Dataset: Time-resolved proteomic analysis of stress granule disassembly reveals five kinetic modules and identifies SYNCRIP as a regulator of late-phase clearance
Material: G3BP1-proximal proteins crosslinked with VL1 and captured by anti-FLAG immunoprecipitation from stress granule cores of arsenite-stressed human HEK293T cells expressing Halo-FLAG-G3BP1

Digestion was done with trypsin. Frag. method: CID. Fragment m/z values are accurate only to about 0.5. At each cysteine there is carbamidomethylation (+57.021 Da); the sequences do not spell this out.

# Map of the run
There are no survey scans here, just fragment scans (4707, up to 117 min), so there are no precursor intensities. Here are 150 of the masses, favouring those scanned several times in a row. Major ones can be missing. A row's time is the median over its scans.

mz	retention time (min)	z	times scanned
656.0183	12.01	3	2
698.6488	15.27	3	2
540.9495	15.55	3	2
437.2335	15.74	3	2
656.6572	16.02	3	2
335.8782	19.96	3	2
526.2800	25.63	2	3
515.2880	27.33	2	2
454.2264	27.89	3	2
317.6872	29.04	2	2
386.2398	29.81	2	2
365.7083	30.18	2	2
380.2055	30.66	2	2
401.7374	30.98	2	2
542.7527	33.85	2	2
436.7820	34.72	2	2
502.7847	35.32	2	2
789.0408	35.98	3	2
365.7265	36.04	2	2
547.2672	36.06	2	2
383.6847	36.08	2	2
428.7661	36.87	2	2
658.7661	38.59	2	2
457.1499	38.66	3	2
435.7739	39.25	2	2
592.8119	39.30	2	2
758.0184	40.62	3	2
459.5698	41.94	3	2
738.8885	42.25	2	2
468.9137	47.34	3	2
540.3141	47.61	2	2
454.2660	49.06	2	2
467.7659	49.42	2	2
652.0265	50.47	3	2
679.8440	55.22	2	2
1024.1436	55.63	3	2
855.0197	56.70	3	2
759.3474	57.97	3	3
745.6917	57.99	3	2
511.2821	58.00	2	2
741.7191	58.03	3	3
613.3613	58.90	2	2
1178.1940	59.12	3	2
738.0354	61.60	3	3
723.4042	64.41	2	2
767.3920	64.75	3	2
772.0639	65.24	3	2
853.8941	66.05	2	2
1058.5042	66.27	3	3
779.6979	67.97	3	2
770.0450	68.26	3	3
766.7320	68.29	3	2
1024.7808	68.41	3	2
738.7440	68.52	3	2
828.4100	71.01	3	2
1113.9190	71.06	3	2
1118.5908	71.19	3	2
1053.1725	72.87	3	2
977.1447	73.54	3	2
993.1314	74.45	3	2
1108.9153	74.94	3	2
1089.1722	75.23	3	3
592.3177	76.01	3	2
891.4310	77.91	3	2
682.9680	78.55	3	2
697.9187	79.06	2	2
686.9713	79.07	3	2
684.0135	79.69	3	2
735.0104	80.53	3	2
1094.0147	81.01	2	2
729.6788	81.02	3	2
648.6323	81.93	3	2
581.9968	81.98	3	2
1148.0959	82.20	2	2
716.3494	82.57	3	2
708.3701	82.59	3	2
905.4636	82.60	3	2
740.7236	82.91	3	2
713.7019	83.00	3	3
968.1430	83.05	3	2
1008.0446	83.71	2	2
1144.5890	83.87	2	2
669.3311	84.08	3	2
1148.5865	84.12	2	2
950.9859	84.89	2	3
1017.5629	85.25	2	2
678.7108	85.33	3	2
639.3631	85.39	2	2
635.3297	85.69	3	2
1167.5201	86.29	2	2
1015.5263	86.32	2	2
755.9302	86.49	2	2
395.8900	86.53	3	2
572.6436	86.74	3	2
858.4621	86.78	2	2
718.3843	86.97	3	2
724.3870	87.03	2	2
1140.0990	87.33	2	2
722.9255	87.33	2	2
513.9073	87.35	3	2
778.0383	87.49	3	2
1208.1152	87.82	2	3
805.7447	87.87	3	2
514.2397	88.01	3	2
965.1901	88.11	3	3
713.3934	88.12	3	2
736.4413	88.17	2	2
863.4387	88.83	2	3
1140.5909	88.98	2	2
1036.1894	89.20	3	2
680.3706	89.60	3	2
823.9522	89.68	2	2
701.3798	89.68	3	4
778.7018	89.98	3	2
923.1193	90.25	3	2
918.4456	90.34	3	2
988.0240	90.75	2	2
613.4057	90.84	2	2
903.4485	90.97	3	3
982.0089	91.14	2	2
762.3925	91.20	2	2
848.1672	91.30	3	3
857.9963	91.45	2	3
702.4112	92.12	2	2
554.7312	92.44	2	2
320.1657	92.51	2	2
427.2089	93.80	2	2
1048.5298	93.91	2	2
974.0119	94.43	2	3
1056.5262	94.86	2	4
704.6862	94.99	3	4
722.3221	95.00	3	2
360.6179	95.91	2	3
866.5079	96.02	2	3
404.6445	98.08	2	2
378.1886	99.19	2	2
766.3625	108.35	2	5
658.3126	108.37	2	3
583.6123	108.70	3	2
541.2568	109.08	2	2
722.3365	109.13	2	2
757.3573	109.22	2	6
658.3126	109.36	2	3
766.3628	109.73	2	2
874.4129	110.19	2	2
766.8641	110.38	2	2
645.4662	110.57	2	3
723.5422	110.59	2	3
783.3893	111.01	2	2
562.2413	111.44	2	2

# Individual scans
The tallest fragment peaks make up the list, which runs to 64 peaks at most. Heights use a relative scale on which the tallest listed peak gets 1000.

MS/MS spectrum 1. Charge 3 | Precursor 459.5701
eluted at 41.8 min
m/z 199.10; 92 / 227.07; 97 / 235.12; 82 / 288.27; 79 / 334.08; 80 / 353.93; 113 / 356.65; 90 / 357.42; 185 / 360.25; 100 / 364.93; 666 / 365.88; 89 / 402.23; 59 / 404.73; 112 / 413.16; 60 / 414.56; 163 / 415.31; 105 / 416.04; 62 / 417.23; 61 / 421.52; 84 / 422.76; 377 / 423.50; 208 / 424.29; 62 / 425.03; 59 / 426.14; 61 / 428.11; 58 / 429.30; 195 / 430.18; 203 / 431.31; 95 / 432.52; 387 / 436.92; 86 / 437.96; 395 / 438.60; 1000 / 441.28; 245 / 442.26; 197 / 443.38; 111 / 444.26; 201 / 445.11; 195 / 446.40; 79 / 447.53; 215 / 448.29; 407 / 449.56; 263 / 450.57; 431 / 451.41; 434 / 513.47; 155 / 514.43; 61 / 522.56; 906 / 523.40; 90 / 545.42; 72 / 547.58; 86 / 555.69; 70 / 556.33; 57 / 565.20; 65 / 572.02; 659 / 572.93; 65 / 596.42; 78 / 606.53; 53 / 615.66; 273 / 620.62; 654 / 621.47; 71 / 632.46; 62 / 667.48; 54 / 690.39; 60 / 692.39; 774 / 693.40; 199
Labelled peaks: b(8)(2+) = 438.60, y(9)(2+) = 522.56, y(6)(2+) = 364.93, y(10)(2+) = 572.02, y(11)(2+) or y(5) = 615.66, y(3) = 444.26, b(2) = 235.12, b(3) = 334.08
Peptide: M[Oxidation]SVEADINGLRR
Certainty: fairly confident, 85%
Source protein: Keratin, type I cytoskeletal 14 (KRT14, P02533) (or a close relative), a common contaminant

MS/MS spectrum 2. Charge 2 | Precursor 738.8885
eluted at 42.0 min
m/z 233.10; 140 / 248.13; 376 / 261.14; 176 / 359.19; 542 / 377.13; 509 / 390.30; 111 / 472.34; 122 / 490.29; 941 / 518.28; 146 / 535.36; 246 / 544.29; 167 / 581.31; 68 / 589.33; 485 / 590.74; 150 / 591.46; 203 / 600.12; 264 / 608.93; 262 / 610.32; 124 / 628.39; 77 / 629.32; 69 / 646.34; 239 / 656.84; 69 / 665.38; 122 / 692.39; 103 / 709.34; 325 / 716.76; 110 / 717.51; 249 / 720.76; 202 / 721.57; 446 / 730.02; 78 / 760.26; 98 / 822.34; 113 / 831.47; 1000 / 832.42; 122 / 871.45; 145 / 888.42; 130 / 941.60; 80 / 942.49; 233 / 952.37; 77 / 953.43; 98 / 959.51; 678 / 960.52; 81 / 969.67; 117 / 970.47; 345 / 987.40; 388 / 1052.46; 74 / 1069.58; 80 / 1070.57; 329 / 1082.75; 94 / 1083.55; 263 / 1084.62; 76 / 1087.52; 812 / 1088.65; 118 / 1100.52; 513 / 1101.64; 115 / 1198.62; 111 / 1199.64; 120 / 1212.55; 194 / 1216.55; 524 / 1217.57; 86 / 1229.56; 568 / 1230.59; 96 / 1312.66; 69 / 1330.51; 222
Labelled peaks: y(7) = 831.47, y(4) = 490.29, y(9) = 1087.52, y(8) = 959.51, b(10) = 1229.56, y(6)(2+) or y(3)-18 = 359.19, y(10) = 1216.55, b(9) = 1100.52, y(3) = 377.13, y(5) = 589.33, b(8) = 987.40, y(2) = 248.13, b(8)-17 = 970.47, b(9)-17 = 1083.55, y(10)(2+) = 608.93, y(6) = 717.51, y(9)-18(2+) = 535.36, b(5) = 646.34, y(8)-17 = 942.49, b(11) = 1330.51, b(10)-17 = 1212.55, b(2) = 261.14, y(9)(2+) = 544.29, b(4) = 518.28, b(7)-17 = 871.45, a(2) = 233.10, b(7) = 888.42, y(11)(2+) = 665.38, y(4)-18 = 472.34, y(7) M+1 = 832.42, y(10)-17 = 1199.64, y(9) M+1 = 1088.65, b(9) M+1 = 1101.64, b(3) = 390.30, y(10)-18 = 1198.62, b(6) = 760.26, b(10) M+1 = 1230.59, y(10) M+1 = 1217.57, y(8) M+1 = 960.52, y(9)-18 = 1069.58, precursor-18(2+) = 730.02, b(5)-18 = 628.39, b(9)-17 M+1 = 1084.62
Peptide: FLEQQNQVLETK
Certainty: confident, 99%
Source protein: Keratin, type II cytoskeletal 73 (KRT73, Q86Y46) (or a close relative), a common contaminant

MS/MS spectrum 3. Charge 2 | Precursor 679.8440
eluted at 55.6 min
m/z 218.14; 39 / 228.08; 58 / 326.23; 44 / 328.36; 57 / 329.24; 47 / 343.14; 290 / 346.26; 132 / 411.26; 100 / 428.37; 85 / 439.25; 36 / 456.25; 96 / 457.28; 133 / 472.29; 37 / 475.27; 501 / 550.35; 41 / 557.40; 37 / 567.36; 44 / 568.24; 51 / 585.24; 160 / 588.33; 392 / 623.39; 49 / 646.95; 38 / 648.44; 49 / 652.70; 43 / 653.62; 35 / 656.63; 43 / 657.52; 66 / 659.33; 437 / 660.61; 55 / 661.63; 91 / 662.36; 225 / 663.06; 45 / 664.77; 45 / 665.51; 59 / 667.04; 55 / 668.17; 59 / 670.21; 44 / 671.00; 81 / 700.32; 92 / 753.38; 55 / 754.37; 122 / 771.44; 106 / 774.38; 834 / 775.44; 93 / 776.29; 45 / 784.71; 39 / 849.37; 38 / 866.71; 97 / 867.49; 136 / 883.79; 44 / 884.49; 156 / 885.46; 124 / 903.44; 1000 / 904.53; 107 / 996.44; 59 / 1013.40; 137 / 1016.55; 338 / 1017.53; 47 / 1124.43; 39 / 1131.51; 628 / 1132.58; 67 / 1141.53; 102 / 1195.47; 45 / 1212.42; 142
Labelled peaks: y(8) = 903.44, y(7) = 774.38, y(10) = 1131.51, y(4) = 475.27, y(6) = 659.33, y(5) = 588.33, y(9) = 1016.55, b(3) = 343.14, b(5) = 585.24, b(8) = 884.49, b(11) = 1212.42, b(9) = 1013.40, b(8)-17 = 867.49, y(4)-18 = 457.28, y(3) = 346.26, b(7)-17 = 754.37, y(8) M+1 = 904.53, b(7) = 771.44, b(10) = 1141.53, b(4) = 456.25, y(7) M+1 = 775.44, b(6) = 700.32, a(4) = 428.37, precursor-18(2+) = 671.00, y(10) M+1 = 1132.58, b(9)-17 = 996.44, b(2) = 228.08, b(7)-18 = 753.38, b(5)-17 = 568.24, y(11)(2+) = 623.39, y(9) M+1 = 1017.53, b(11)-17 = 1195.47, b(3)-17 = 326.23, b(5)-18 = 567.36, b(10)-17 = 1124.43, y(2) = 218.14, b(4)-17 = 439.25
Peptide: LNDLEDALQ[Deamidated]QAK
Certainty: confident, 99%
Source protein: Keratin, type II cytoskeletal 1 (KRT1, P04264) (or a close relative), a common contaminant

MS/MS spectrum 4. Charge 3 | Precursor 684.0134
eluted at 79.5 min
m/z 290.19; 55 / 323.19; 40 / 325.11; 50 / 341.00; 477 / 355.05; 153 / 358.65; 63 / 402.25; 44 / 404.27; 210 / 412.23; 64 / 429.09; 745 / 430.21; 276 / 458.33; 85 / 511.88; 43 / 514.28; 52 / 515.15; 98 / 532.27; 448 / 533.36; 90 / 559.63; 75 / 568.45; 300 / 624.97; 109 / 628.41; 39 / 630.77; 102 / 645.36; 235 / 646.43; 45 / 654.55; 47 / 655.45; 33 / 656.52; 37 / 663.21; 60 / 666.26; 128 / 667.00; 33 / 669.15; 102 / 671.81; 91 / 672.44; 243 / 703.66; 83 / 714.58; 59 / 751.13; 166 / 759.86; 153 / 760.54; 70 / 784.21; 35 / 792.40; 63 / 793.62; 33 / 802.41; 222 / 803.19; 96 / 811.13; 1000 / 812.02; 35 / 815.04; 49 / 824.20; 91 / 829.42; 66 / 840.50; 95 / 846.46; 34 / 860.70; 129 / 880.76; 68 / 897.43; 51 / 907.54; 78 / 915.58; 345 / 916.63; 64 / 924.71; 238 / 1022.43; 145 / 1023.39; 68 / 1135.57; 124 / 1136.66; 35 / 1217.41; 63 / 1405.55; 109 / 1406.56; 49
Labelled peaks: y(13)(2+) = 811.13, y(4) = 532.27, b(8) = 915.58, y(9)(2+) = 568.45, y(15)(2+) = 924.71, y(5) = 645.36, b(7) = 802.41, y(3) = 404.27, b(13)-18(2+) = 751.13, b(13)(2+) = 759.86, y(8) = 1022.43, y(14)(2+) = 860.70, y(9) = 1135.57, y(10)(2+) = 624.97, b(9)(2+) or y(4)-17 = 515.15, b(14)(2+) = 824.20, y(4) M+1 = 533.36, b(8)(2+) = 458.33, b(12)(2+) = 703.66, y(7) = 907.54, y(8) M+1 = 1023.39, b(4)-18 = 412.23, b(8) M+1 = 916.63, y(6) = 792.40, y(2) = 290.19, y(4)-18 = 514.28, b(8)-18 = 897.43, b(14)-18(2+) = 815.04, y(5) M+1 = 646.43, y(8)(2+) = 511.88, y(5)(2+) = 323.19, y(5)-17 = 628.41, y(9) M+1 = 1136.66
Peptide: TTQVPQFILDDFIQNDR
Certainty: confident, 99%
Source protein: ATP-dependent RNA helicase A (DHX9, Q08211)

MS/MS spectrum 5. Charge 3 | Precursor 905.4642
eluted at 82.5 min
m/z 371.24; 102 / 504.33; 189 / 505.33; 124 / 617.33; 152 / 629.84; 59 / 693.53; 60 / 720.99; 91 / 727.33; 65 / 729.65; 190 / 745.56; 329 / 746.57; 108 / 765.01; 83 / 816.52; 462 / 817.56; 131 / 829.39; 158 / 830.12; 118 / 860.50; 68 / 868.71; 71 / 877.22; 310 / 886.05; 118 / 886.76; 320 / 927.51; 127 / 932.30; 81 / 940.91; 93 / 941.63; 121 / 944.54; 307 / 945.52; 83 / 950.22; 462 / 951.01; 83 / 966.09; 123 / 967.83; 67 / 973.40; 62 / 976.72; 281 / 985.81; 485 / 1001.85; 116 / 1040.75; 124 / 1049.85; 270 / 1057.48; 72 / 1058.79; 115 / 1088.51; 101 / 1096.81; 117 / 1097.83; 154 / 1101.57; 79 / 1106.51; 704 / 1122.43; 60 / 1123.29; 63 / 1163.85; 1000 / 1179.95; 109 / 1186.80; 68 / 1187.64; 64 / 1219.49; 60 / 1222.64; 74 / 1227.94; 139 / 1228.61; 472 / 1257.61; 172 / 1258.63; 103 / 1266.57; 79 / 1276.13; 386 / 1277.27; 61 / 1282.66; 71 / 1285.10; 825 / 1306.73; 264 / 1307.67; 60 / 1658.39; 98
Labelled peaks: b(21)(2+) = 1163.85, b(23)(2+) = 1285.10, b(20)(2+) = 1106.51, y(17)(2+) or b(18)(2+) = 985.81, b(17)(2+) = 950.22, y(7) = 816.52, b(23)-18(2+) or b(23)-17(2+) = 1276.13, y(6) = 745.56, b(16)-18(2+) = 877.22, y(8) = 944.54, b(18)-18(2+) or y(17)-18(2+) = 976.72, b(19)(2+) = 1049.85, b(13)(2+) = 729.65, y(4) = 504.33, y(11) = 1257.61, b(15)(2+) = 829.39, y(5) = 617.33, y(7) M+1 = 817.56, y(8)-17 = 927.51, b(19)-18(2+) or y(9)-17 = 1040.75, b(16)(2+) = 886.05, y(21)(2+) = 1179.95, y(6) M+1 = 746.57, y(11) M+1 = 1258.63, y(3)-18 = 371.24, y(8) M+1 = 945.52, b(14)(2+) = 765.01, b(10) = 1101.57, y(9) = 1057.48, b(8) = 860.50, y(10) = 1186.80, y(10) M+1 = 1187.64, b(9) = 973.40
Peptide: KLDGETTDLQDQIAELQAQIDELK
Certainty: confident, 99%
Source protein: Myosin-10 (MYH10, P35580)

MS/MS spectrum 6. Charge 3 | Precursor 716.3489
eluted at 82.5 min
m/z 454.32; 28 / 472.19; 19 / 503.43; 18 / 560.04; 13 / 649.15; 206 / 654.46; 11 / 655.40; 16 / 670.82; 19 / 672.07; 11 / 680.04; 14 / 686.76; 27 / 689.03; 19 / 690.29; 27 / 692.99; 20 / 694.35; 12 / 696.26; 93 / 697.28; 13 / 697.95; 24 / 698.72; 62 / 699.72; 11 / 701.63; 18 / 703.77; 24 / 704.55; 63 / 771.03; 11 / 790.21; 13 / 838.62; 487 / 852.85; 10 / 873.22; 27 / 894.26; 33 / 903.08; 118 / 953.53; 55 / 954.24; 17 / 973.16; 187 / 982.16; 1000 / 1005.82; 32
Labelled peaks: y(18)(2+) = 982.16, y(15)(2+) = 838.62, b(13)-18(2+) or y(18)-18(3+) = 649.15, y(18)-18(2+) = 973.16, y(16)(2+) = 903.08, y(17)(2+) = 953.53, b(5)-18 = 454.32
Peptide: AIGTEPDSDVLSEIMHSFAK
Certainty: fairly confident, 90%
Source protein: Importin-5 (IPO5, O00410)

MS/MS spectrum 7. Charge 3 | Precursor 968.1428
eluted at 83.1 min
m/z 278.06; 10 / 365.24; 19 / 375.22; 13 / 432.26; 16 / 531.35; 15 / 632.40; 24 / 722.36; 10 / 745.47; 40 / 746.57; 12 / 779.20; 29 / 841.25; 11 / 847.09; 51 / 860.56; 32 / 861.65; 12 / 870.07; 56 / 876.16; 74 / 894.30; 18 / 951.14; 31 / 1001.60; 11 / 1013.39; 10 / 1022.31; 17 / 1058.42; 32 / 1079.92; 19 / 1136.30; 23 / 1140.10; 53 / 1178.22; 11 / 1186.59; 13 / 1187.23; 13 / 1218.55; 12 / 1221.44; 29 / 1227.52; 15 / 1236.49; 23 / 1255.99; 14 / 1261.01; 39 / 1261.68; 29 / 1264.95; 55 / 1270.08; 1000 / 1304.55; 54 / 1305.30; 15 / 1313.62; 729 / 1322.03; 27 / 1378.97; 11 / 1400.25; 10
Labelled peaks: y(22)(2+) = 1270.08, y(23)(2+) = 1313.62, y(23)(3+) = 876.16, b(22)(2+) = 1264.95, y(22)(3+) = 847.09, y(7) = 745.47, y(19)(2+) = 1058.42, y(8) = 860.56, y(21)(2+) = 1221.44, y(14)(2+) = 779.20, b(23)(2+) = 1322.03, y(6) = 632.40, b(19)(2+) = 1136.30, b(21)(2+) = 1236.49, b(3) = 365.24, y(5) = 531.35, y(8) M+1 = 861.65, y(7) M+1 = 746.57
Peptide: NYSPYYNTIDDLKDQIVDLTVGNNK
Certainty: confident, 99%
Source protein: Keratin, type I cytoskeletal 9 (KRT9, P35527) (or a close relative), a common contaminant

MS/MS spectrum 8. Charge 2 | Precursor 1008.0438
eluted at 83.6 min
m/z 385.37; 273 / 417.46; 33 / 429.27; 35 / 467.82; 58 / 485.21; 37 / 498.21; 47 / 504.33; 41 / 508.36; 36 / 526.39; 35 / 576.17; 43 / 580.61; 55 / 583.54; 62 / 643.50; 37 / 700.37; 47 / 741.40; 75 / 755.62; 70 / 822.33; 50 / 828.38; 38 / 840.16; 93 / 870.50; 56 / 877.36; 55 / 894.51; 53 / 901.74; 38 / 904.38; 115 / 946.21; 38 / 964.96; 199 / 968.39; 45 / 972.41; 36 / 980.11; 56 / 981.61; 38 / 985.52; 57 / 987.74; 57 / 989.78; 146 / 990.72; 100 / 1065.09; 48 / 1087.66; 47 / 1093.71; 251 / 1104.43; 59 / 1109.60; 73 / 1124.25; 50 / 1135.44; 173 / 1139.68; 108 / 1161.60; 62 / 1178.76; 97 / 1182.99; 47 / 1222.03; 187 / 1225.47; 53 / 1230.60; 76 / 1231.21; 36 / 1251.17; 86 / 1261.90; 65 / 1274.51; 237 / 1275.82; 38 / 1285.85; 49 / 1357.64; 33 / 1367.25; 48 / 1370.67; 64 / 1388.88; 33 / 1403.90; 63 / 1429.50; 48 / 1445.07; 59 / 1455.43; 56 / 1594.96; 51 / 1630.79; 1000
Labelled peaks: b(15) = 1630.79, y(3) = 385.37, b(11)-18 = 1093.71, b(12) = 1274.51, y(7) = 904.38, b(8) = 840.16, y(6) = 741.40, y(9) = 1104.43, b(9)-17 = 894.51, b(8)-18 = 822.33, b(5)-18 = 508.36, b(5) = 526.39
Peptide: GLIEIISNAAEYENIPIR
Certainty: fairly confident, 90%
Source protein: U5 small nuclear ribonucleoprotein 200 kDa helicase (SNRNP200, O75643)

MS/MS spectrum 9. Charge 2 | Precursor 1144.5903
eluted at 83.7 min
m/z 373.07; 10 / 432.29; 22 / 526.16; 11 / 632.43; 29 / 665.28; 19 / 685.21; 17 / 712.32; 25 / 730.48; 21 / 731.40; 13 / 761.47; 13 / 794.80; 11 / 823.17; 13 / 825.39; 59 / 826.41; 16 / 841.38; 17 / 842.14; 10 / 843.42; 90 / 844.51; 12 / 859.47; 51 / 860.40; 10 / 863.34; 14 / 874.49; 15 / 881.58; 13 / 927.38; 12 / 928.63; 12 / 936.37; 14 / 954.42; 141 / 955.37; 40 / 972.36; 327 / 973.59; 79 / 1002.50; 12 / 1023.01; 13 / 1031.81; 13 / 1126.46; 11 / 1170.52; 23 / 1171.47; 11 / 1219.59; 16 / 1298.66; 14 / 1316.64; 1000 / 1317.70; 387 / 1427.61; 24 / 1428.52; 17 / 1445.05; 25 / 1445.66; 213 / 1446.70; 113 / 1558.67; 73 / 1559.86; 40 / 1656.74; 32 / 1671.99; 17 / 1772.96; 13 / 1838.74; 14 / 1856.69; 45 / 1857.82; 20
Labelled peaks: y(11) = 1316.64, y(11) M+1 = 1317.70, b(8) = 972.36, y(12) = 1445.66, b(8)-18 = 954.42, y(12) M+1 = 1446.70, b(7) = 843.42, y(13) = 1558.67, b(7)-18 = 825.39, b(16) = 1856.69, b(8)-18 M+1 = 955.37, y(13) M+1 = 1559.86, b(14) = 1656.74, y(5) = 632.43, b(6)-18 = 712.32, y(12)-18 = 1427.61, y(3) = 432.29, b(6) = 730.48, b(16) M+1 = 1857.82, y(12)-18 M+1 = 1428.52, b(7)-18 M+1 = 826.41, y(7) = 874.49, b(7) M+1 = 844.51
Peptide: LLCETLLEPGCQLESLWVK
Certainty: confident, 99%
Source protein: Ribonuclease inhibitor (RNH1, P13489)

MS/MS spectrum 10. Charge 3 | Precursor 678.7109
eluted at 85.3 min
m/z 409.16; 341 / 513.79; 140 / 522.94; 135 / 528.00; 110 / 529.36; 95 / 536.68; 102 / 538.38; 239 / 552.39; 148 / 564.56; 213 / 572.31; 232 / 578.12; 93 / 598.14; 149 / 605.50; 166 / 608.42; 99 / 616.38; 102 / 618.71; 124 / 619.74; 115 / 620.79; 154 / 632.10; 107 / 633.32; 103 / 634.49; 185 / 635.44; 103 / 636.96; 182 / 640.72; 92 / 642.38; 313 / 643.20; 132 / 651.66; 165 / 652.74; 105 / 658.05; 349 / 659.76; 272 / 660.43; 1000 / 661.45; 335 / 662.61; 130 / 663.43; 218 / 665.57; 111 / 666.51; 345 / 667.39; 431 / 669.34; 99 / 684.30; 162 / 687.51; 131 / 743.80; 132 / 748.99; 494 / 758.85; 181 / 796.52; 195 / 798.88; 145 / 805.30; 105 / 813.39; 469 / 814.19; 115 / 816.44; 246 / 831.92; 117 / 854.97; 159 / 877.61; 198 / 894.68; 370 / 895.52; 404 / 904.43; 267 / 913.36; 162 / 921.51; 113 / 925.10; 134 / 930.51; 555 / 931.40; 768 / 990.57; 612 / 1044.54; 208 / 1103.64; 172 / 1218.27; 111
Labelled peaks: y(7) = 931.40, b(9) = 990.57, b(16)(2+) = 930.51, y(12)(2+) = 748.99, b(14)(2+) = 813.39, b(6) = 667.39, y(3) = 409.16, y(15)(2+) = 904.43, y(6) = 816.44, b(5) = 538.38, y(4) = 572.31, y(8) = 1044.54, b(8) = 877.61, b(10) = 1103.64, y(11)(2+) = 684.30, y(7)-18 = 913.36, y(14)(2+) = 854.97, b(10)(2+) = 552.39, y(8)(2+) = 522.94, y(5) = 687.51, y(5)-18 = 669.34
Peptide: ILVVIEPLLIDEDYYAR
Certainty: confident, 99%
Source protein: Splicing factor 3B subunit 1 (SF3B1, O75533)

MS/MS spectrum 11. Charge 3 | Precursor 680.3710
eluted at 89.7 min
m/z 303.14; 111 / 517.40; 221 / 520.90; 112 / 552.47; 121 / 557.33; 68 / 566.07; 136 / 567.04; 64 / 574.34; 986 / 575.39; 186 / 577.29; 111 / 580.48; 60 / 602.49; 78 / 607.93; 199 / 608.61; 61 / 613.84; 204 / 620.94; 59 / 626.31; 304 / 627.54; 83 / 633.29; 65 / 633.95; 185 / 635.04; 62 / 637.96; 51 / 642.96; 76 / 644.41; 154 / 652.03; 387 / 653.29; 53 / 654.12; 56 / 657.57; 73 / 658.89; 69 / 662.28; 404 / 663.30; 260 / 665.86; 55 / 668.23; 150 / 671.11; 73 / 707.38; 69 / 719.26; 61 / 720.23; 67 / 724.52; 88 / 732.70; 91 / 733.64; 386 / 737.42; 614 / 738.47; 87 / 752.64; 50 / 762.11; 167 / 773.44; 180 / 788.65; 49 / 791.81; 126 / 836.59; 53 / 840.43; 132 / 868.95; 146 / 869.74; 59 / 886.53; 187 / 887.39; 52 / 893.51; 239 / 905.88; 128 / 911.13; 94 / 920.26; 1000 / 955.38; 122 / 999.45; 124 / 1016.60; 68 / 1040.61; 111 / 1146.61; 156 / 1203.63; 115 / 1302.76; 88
Labelled peaks: y(16)(2+) = 920.26, y(5) = 574.34, y(6) = 737.42, b(12)(2+) = 652.03, b(13)(2+) = 733.64, b(6) = 626.31, y(8) = 893.51, y(4) = 517.40, b(8) = 886.53, y(5) M+1 = 575.39, y(11)(2+) = 633.95, b(7) = 773.44, b(14)(2+) = 762.11, b(10) = 1146.61, b(16)(2+) = 868.95, b(11) = 1203.63, y(9)(2+) = 520.90, y(10)(2+) = 577.29, y(2) = 303.14, y(9) = 1040.61, y(16)-18(2+) = 911.13, b(13)-18(2+) = 724.52, b(12) = 1302.76, y(6) M+1 = 738.47, b(11)(2+) = 602.49, b(12)-18(2+) = 642.96, y(12)(2+) = 707.38, y(5)-17 = 557.33, y(7) = 836.59, b(8) M+1 = 887.39
Peptide: VTPQSLFILFGVYGDVQR
Certainty: confident, 99%
Source protein: Polypyrimidine tract-binding protein 1 (PTBP1, P26599)

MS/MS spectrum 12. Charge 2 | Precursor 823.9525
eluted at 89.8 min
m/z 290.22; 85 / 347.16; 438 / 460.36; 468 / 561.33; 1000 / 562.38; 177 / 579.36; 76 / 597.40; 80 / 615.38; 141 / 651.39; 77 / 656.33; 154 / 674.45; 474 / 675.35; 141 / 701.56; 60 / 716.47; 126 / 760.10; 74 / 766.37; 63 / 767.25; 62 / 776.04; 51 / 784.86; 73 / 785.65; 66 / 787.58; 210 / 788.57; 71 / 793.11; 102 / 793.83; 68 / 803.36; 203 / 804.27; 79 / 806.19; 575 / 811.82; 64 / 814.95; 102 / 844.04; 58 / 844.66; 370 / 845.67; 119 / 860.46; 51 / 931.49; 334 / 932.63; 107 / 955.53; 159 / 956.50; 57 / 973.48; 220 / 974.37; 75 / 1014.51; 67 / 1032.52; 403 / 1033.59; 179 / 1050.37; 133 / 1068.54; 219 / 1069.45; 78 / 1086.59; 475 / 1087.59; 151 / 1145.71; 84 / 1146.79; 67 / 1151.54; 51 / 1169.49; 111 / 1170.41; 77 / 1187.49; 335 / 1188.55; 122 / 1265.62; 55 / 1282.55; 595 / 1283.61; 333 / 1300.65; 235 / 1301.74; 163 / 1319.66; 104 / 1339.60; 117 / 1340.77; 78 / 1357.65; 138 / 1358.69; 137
Labelled peaks: y(5) = 561.33, b(11) = 1086.59, y(6) = 674.45, y(4) = 460.36, y(3) = 347.16, y(10) = 1032.52, y(8) = 844.66, b(12) = 1187.49, y(9) = 931.49, b(13) = 1300.65, b(10) = 973.48, b(11)-18 = 1068.54, y(7) = 787.58, b(8) = 803.36, y(10) M+1 = 1033.59, y(5) M+1 = 562.38, b(10)-18 = 955.53, y(6)-18 = 656.33, b(11) M+1 = 1087.59, b(6) = 615.38, y(6) M+1 = 675.35, b(14) = 1357.65, b(14) M+1 = 1358.69, b(7) = 716.47, b(12) M+1 = 1188.55, y(8) M+1 = 845.67, y(9) M+1 = 932.63, y(13) = 1319.66, precursor-18(2+) = 814.95, y(2) = 290.22, y(11) = 1145.71, b(6)-18 = 597.40, b(8) M+1 = 804.27, b(11)-18 M+1 = 1069.45, y(13)-18(2+) = 651.39, b(10) M+1 = 974.37, y(7) M+1 = 788.57, y(10)-18 = 1014.51, y(11) M+1 = 1146.79, y(15)(2+) = 766.37, b(9) = 860.46
Peptide: DLVSSLTSGLLTIGDR
Certainty: confident, 99%
Source protein: ATP-citrate synthase (ACLY, P53396)

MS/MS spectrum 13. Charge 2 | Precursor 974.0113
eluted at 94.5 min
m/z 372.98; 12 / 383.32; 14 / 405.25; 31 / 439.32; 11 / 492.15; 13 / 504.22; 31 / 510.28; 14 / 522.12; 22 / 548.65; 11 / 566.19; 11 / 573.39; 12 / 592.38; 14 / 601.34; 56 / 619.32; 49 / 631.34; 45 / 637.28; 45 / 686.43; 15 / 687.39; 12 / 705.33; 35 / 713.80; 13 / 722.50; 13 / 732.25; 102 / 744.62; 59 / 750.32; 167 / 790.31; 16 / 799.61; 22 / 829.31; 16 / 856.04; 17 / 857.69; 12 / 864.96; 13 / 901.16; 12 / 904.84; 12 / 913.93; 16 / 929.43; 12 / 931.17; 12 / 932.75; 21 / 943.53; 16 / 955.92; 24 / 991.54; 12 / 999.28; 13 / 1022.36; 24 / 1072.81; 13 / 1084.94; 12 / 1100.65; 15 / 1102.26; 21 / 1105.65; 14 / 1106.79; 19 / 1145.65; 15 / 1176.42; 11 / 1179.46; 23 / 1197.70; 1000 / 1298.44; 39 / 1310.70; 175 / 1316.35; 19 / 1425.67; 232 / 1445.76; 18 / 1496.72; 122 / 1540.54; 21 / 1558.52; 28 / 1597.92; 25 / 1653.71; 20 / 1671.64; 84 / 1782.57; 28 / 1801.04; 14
Labelled peaks: y(10) = 1197.70, y(12) = 1425.67, y(11) = 1310.70, b(7) = 750.32, y(13) = 1496.72, b(7)-18 = 732.25, b(15) = 1671.64, y(6) = 744.62, b(6)-18 = 619.32, b(6) = 637.28, y(5) = 631.34, b(12)-18 = 1298.44, b(5)-18 = 504.22, b(14) = 1558.52, y(14) = 1597.92, y(10)-18 = 1179.46, b(5) = 522.12, y(14)(2+) = 799.61, b(14)-18 = 1540.54, b(15)-18 = 1653.71
Peptide: AFMTADLPNELIELLEK
Certainty: confident, 99%
Source protein: Clathrin heavy chain 1 (CLTC, Q00610) (or a close relative)

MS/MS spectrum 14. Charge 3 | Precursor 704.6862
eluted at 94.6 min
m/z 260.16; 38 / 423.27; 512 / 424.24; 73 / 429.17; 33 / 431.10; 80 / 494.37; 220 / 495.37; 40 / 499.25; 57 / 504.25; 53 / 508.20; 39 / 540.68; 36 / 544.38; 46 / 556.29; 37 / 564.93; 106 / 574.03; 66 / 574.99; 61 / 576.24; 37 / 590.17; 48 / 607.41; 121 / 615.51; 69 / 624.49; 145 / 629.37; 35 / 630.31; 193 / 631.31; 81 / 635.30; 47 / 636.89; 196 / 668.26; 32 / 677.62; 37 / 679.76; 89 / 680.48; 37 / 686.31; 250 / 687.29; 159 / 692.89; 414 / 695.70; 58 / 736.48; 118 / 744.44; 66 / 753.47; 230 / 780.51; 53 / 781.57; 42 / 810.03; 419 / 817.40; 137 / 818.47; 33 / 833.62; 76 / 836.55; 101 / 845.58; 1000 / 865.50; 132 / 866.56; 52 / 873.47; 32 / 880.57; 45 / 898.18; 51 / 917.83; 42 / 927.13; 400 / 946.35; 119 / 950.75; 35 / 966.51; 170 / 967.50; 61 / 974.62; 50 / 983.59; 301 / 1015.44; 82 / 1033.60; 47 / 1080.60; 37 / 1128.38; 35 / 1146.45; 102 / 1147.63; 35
Labelled peaks: b(15)(2+) = 845.58, y(3) = 423.27, b(14)(2+) = 810.03, b(16)(2+) = 927.13, b(17)(2+) = 983.59, b(6)-18 = 686.31, b(13)(2+) = 753.47, y(4) = 494.37, y(8) = 966.51, b(11)(2+) = 624.49, b(7) = 817.40, y(7) = 865.50, y(5) = 607.41, b(8) = 946.35, y(6) = 736.48, b(10)-18(2+) = 564.93, b(10) = 1146.45, b(15)-18(2+) = 836.55, b(12)-18(2+) = 679.76, b(9)-18 = 1015.44, y(3) M+1 = 424.24, b(13)-18(2+) = 744.44, y(8) M+1 = 967.50, y(7) M+1 = 866.56, b(9) = 1033.60, y(4) M+1 = 495.37, b(9)-18(2+) = 508.20, y(2) = 260.16, b(5) = 576.24, b(10) M+1 = 1147.63, b(4) = 429.17, b(7) M+1 = 818.47
Peptide: ADLEM[Oxidation]QIESLTEELAYLK
Certainty: confident, 99%
Source protein: Keratin, type I cytoskeletal 10 (KRT10, P13645) (or a close relative), a common contaminant

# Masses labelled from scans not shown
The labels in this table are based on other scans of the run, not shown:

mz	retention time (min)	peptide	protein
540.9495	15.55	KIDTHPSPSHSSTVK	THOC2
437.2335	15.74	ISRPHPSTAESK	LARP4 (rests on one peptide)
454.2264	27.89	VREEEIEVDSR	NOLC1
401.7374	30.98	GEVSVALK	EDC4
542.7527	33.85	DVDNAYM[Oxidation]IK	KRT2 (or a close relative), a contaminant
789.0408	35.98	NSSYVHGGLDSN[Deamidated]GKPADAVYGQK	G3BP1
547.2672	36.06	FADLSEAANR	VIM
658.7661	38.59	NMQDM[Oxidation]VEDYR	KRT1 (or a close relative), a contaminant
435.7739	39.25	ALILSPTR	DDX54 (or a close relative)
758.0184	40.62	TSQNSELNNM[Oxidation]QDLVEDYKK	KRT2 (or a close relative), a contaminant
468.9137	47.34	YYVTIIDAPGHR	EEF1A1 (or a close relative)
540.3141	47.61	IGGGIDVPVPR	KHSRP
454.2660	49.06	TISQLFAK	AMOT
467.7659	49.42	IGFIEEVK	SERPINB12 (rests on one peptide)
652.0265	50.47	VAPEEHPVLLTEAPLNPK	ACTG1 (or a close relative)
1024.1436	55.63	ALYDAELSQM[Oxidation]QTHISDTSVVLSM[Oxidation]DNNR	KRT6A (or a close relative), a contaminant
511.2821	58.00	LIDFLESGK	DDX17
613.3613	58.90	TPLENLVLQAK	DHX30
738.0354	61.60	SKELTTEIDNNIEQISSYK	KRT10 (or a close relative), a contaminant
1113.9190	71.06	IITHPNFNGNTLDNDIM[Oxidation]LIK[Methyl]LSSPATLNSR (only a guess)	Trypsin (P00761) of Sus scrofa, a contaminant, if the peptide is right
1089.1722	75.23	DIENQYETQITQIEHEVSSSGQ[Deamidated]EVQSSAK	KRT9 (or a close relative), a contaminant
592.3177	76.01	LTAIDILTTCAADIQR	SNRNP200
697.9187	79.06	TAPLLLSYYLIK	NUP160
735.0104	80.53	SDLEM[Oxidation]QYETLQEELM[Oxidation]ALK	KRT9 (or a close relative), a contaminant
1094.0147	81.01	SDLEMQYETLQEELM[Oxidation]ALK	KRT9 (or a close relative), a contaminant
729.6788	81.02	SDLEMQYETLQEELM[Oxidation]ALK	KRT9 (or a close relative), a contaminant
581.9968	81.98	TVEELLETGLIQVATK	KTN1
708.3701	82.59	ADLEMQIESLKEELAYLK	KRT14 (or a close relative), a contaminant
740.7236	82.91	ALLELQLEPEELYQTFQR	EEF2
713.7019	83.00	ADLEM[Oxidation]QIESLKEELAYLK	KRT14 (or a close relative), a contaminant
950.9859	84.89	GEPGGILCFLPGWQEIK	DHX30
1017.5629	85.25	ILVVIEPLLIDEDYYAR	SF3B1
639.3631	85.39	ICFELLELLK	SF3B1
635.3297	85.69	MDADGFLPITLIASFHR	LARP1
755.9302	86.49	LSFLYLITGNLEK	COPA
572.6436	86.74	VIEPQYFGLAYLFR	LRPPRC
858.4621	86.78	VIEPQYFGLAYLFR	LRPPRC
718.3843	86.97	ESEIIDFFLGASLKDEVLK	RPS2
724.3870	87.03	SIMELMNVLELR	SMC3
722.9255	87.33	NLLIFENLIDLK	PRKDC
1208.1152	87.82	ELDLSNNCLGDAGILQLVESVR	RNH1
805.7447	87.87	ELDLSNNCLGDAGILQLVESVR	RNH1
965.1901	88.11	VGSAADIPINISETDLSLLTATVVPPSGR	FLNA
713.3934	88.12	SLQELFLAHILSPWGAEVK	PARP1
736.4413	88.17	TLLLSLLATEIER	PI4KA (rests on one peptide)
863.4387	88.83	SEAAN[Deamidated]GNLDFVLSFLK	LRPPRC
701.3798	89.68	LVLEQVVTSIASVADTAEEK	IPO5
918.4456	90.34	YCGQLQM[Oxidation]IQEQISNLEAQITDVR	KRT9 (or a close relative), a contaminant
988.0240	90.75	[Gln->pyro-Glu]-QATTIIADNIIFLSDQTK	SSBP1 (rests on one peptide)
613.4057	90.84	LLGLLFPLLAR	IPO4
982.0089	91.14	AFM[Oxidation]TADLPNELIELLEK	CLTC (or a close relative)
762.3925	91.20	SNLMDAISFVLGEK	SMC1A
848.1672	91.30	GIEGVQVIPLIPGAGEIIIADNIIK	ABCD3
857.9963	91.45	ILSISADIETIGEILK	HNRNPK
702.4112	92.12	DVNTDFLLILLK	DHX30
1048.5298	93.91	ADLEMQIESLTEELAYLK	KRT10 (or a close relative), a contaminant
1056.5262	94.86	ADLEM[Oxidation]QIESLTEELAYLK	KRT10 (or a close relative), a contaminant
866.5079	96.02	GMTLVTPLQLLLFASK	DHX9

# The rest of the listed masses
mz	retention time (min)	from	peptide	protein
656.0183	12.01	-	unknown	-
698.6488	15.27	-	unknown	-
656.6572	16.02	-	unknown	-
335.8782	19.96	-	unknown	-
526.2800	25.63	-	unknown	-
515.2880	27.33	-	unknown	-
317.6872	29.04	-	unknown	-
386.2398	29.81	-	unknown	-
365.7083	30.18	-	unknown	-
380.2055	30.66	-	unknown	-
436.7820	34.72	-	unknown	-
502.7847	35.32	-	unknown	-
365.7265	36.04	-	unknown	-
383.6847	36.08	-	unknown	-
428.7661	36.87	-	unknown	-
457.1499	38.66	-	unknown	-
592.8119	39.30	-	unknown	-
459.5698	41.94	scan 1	M[Oxidation]SVEADINGLRR	KRT14 (or a close relative), a contaminant
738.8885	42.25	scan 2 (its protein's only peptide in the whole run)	FLEQQNQVLETK	KRT73 (or a close relative), a contaminant (rests on one peptide)
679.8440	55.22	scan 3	LNDLEDALQ[Deamidated]QAK	KRT1 (or a close relative), a contaminant
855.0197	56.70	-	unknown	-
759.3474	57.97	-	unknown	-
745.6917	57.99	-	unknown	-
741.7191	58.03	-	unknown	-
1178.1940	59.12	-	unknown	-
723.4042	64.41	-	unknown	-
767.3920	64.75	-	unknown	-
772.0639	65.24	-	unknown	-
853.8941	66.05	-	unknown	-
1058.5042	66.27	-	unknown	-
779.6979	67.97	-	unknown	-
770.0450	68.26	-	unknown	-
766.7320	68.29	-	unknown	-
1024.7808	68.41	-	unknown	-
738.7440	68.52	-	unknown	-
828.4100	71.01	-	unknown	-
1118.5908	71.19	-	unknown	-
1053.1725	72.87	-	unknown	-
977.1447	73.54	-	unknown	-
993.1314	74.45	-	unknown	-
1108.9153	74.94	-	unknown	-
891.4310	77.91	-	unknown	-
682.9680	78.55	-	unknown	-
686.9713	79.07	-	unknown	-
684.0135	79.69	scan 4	TTQVPQFILDDFIQNDR	DHX9
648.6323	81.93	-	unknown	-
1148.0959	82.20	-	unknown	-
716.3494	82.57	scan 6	AIGTEPDSDVLSEIMHSFAK	IPO5
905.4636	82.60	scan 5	KLDGETTDLQDQIAELQAQIDELK	MYH10
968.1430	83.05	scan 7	NYSPYYNTIDDLKDQIVDLTVGNNK	KRT9 (or a close relative), a contaminant
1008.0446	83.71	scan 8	GLIEIISNAAEYENIPIR	SNRNP200
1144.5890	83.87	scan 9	LLCETLLEPGCQLESLWVK	RNH1
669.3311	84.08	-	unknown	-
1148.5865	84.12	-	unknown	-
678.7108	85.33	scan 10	ILVVIEPLLIDEDYYAR	SF3B1
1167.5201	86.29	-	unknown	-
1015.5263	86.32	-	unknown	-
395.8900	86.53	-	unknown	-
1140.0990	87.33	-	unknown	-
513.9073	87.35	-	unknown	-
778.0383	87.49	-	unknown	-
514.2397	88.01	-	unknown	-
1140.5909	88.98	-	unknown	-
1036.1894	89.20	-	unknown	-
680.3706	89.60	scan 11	VTPQSLFILFGVYGDVQR	PTBP1
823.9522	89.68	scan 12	DLVSSLTSGLLTIGDR	ACLY
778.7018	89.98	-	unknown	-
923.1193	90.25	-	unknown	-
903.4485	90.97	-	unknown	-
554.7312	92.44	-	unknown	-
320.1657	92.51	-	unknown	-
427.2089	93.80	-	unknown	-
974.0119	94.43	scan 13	AFMTADLPNELIELLEK	CLTC (or a close relative)
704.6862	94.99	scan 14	ADLEM[Oxidation]QIESLTEELAYLK	KRT10 (or a close relative), a contaminant
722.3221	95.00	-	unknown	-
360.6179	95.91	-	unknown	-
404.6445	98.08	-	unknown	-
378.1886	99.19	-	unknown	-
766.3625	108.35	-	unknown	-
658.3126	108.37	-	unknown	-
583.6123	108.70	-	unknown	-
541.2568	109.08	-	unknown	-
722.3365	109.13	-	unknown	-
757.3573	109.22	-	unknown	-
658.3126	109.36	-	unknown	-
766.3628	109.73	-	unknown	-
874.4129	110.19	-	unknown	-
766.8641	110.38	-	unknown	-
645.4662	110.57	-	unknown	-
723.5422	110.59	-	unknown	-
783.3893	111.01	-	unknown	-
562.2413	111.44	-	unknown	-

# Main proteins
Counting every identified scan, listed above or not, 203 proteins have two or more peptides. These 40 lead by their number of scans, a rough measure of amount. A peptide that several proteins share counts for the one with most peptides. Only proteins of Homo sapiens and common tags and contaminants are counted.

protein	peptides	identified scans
Keratin, type II cytoskeletal 1 (KRT1, P04264), a common contaminant	48	105
Myosin-10 (MYH10, P35580)	79	103
Keratin, type I cytoskeletal 10 (KRT10, P13645), a common contaminant	39	93
Myosin-9 (MYH9, P35579)	61	85
Keratin, type I cytoskeletal 9 (KRT9, P35527), a common contaminant	34	84
Clathrin heavy chain 1 (CLTC, Q00610)	61	81
ATP-dependent RNA helicase DHX30 (DHX30, Q7L2E3)	50	62
Keratin, type II cytoskeletal 2 epidermal (KRT2, P35908), a common contaminant	33	52
Trypsin (P00761, Sus scrofa), a common contaminant	13	41
Filamin-A (FLNA, P21333)	38	39
Ras GTPase-activating protein-binding protein 1 (G3BP1, Q13283)	19	39
Alpha-actinin-4 (ACTN4, O43707)	32	38
U5 small nuclear ribonucleoprotein 200 kDa helicase (SNRNP200, O75643)	33	37
ATP-dependent RNA helicase A (DHX9, Q08211)	27	36
Ribonuclease inhibitor (RNH1, P13489)	22	34
Keratin, type II cytoskeletal 5 (KRT5, P13647), a common contaminant	24	32
Pre-mRNA-processing-splicing factor 8 (PRPF8, Q6P2Q9)	28	31
Poly [ADP-ribose] polymerase 1 (PARP1, P09874)	27	31
Keratin, type I cytoskeletal 14 (KRT14, P02533), a common contaminant	22	31
Eukaryotic translation initiation factor 3 subunit A (EIF3A, Q14152)	27	30
MICOS complex subunit MIC60 (IMMT, Q16891)	25	30
Leucine-rich PPR motif-containing protein, mitochondrial (LRPPRC, P42704)	23	29
Vimentin (VIM, P08670)	22	28
Matrin-3 (MATR3, P43243)	22	28
ATP-binding cassette sub-family D member 3 (ABCD3, P28288)	21	26
Heterogeneous nuclear ribonucleoprotein U (HNRNPU, Q00839)	18	26
Fatty acid synthase (FASN, P49327)	25	25
Structural maintenance of chromosomes protein 1A (SMC1A, Q14683)	23	25
Nucleolar and coiled-body phosphoprotein 1 (NOLC1, Q14978)	15	24
Coatomer subunit alpha (COPA, P53621)	21	22
Structural maintenance of chromosomes protein 3 (SMC3, Q9UQE7)	20	22
Elongation factor 2 (EEF2, P13639)	18	22
116 kDa U5 small nuclear ribonucleoprotein component (EFTUD2, Q15029)	18	21
DNA-dependent protein kinase catalytic subunit (PRKDC, P78527)	19	20
Polyadenylate-binding protein 1 (PABPC1, P11940)	18	20
Ras GTPase-activating-like protein IQGAP1 (IQGAP1, P46940)	18	19
Ribosome-binding protein 1 (RRBP1, Q9P2E9)	16	19
Splicing factor 3B subunit 1 (SF3B1, O75533)	14	19
Tubulin beta chain (TUBB, P07437)	12	19
Spectrin alpha chain, non-erythrocytic 1 (SPTAN1, Q13813)	17	18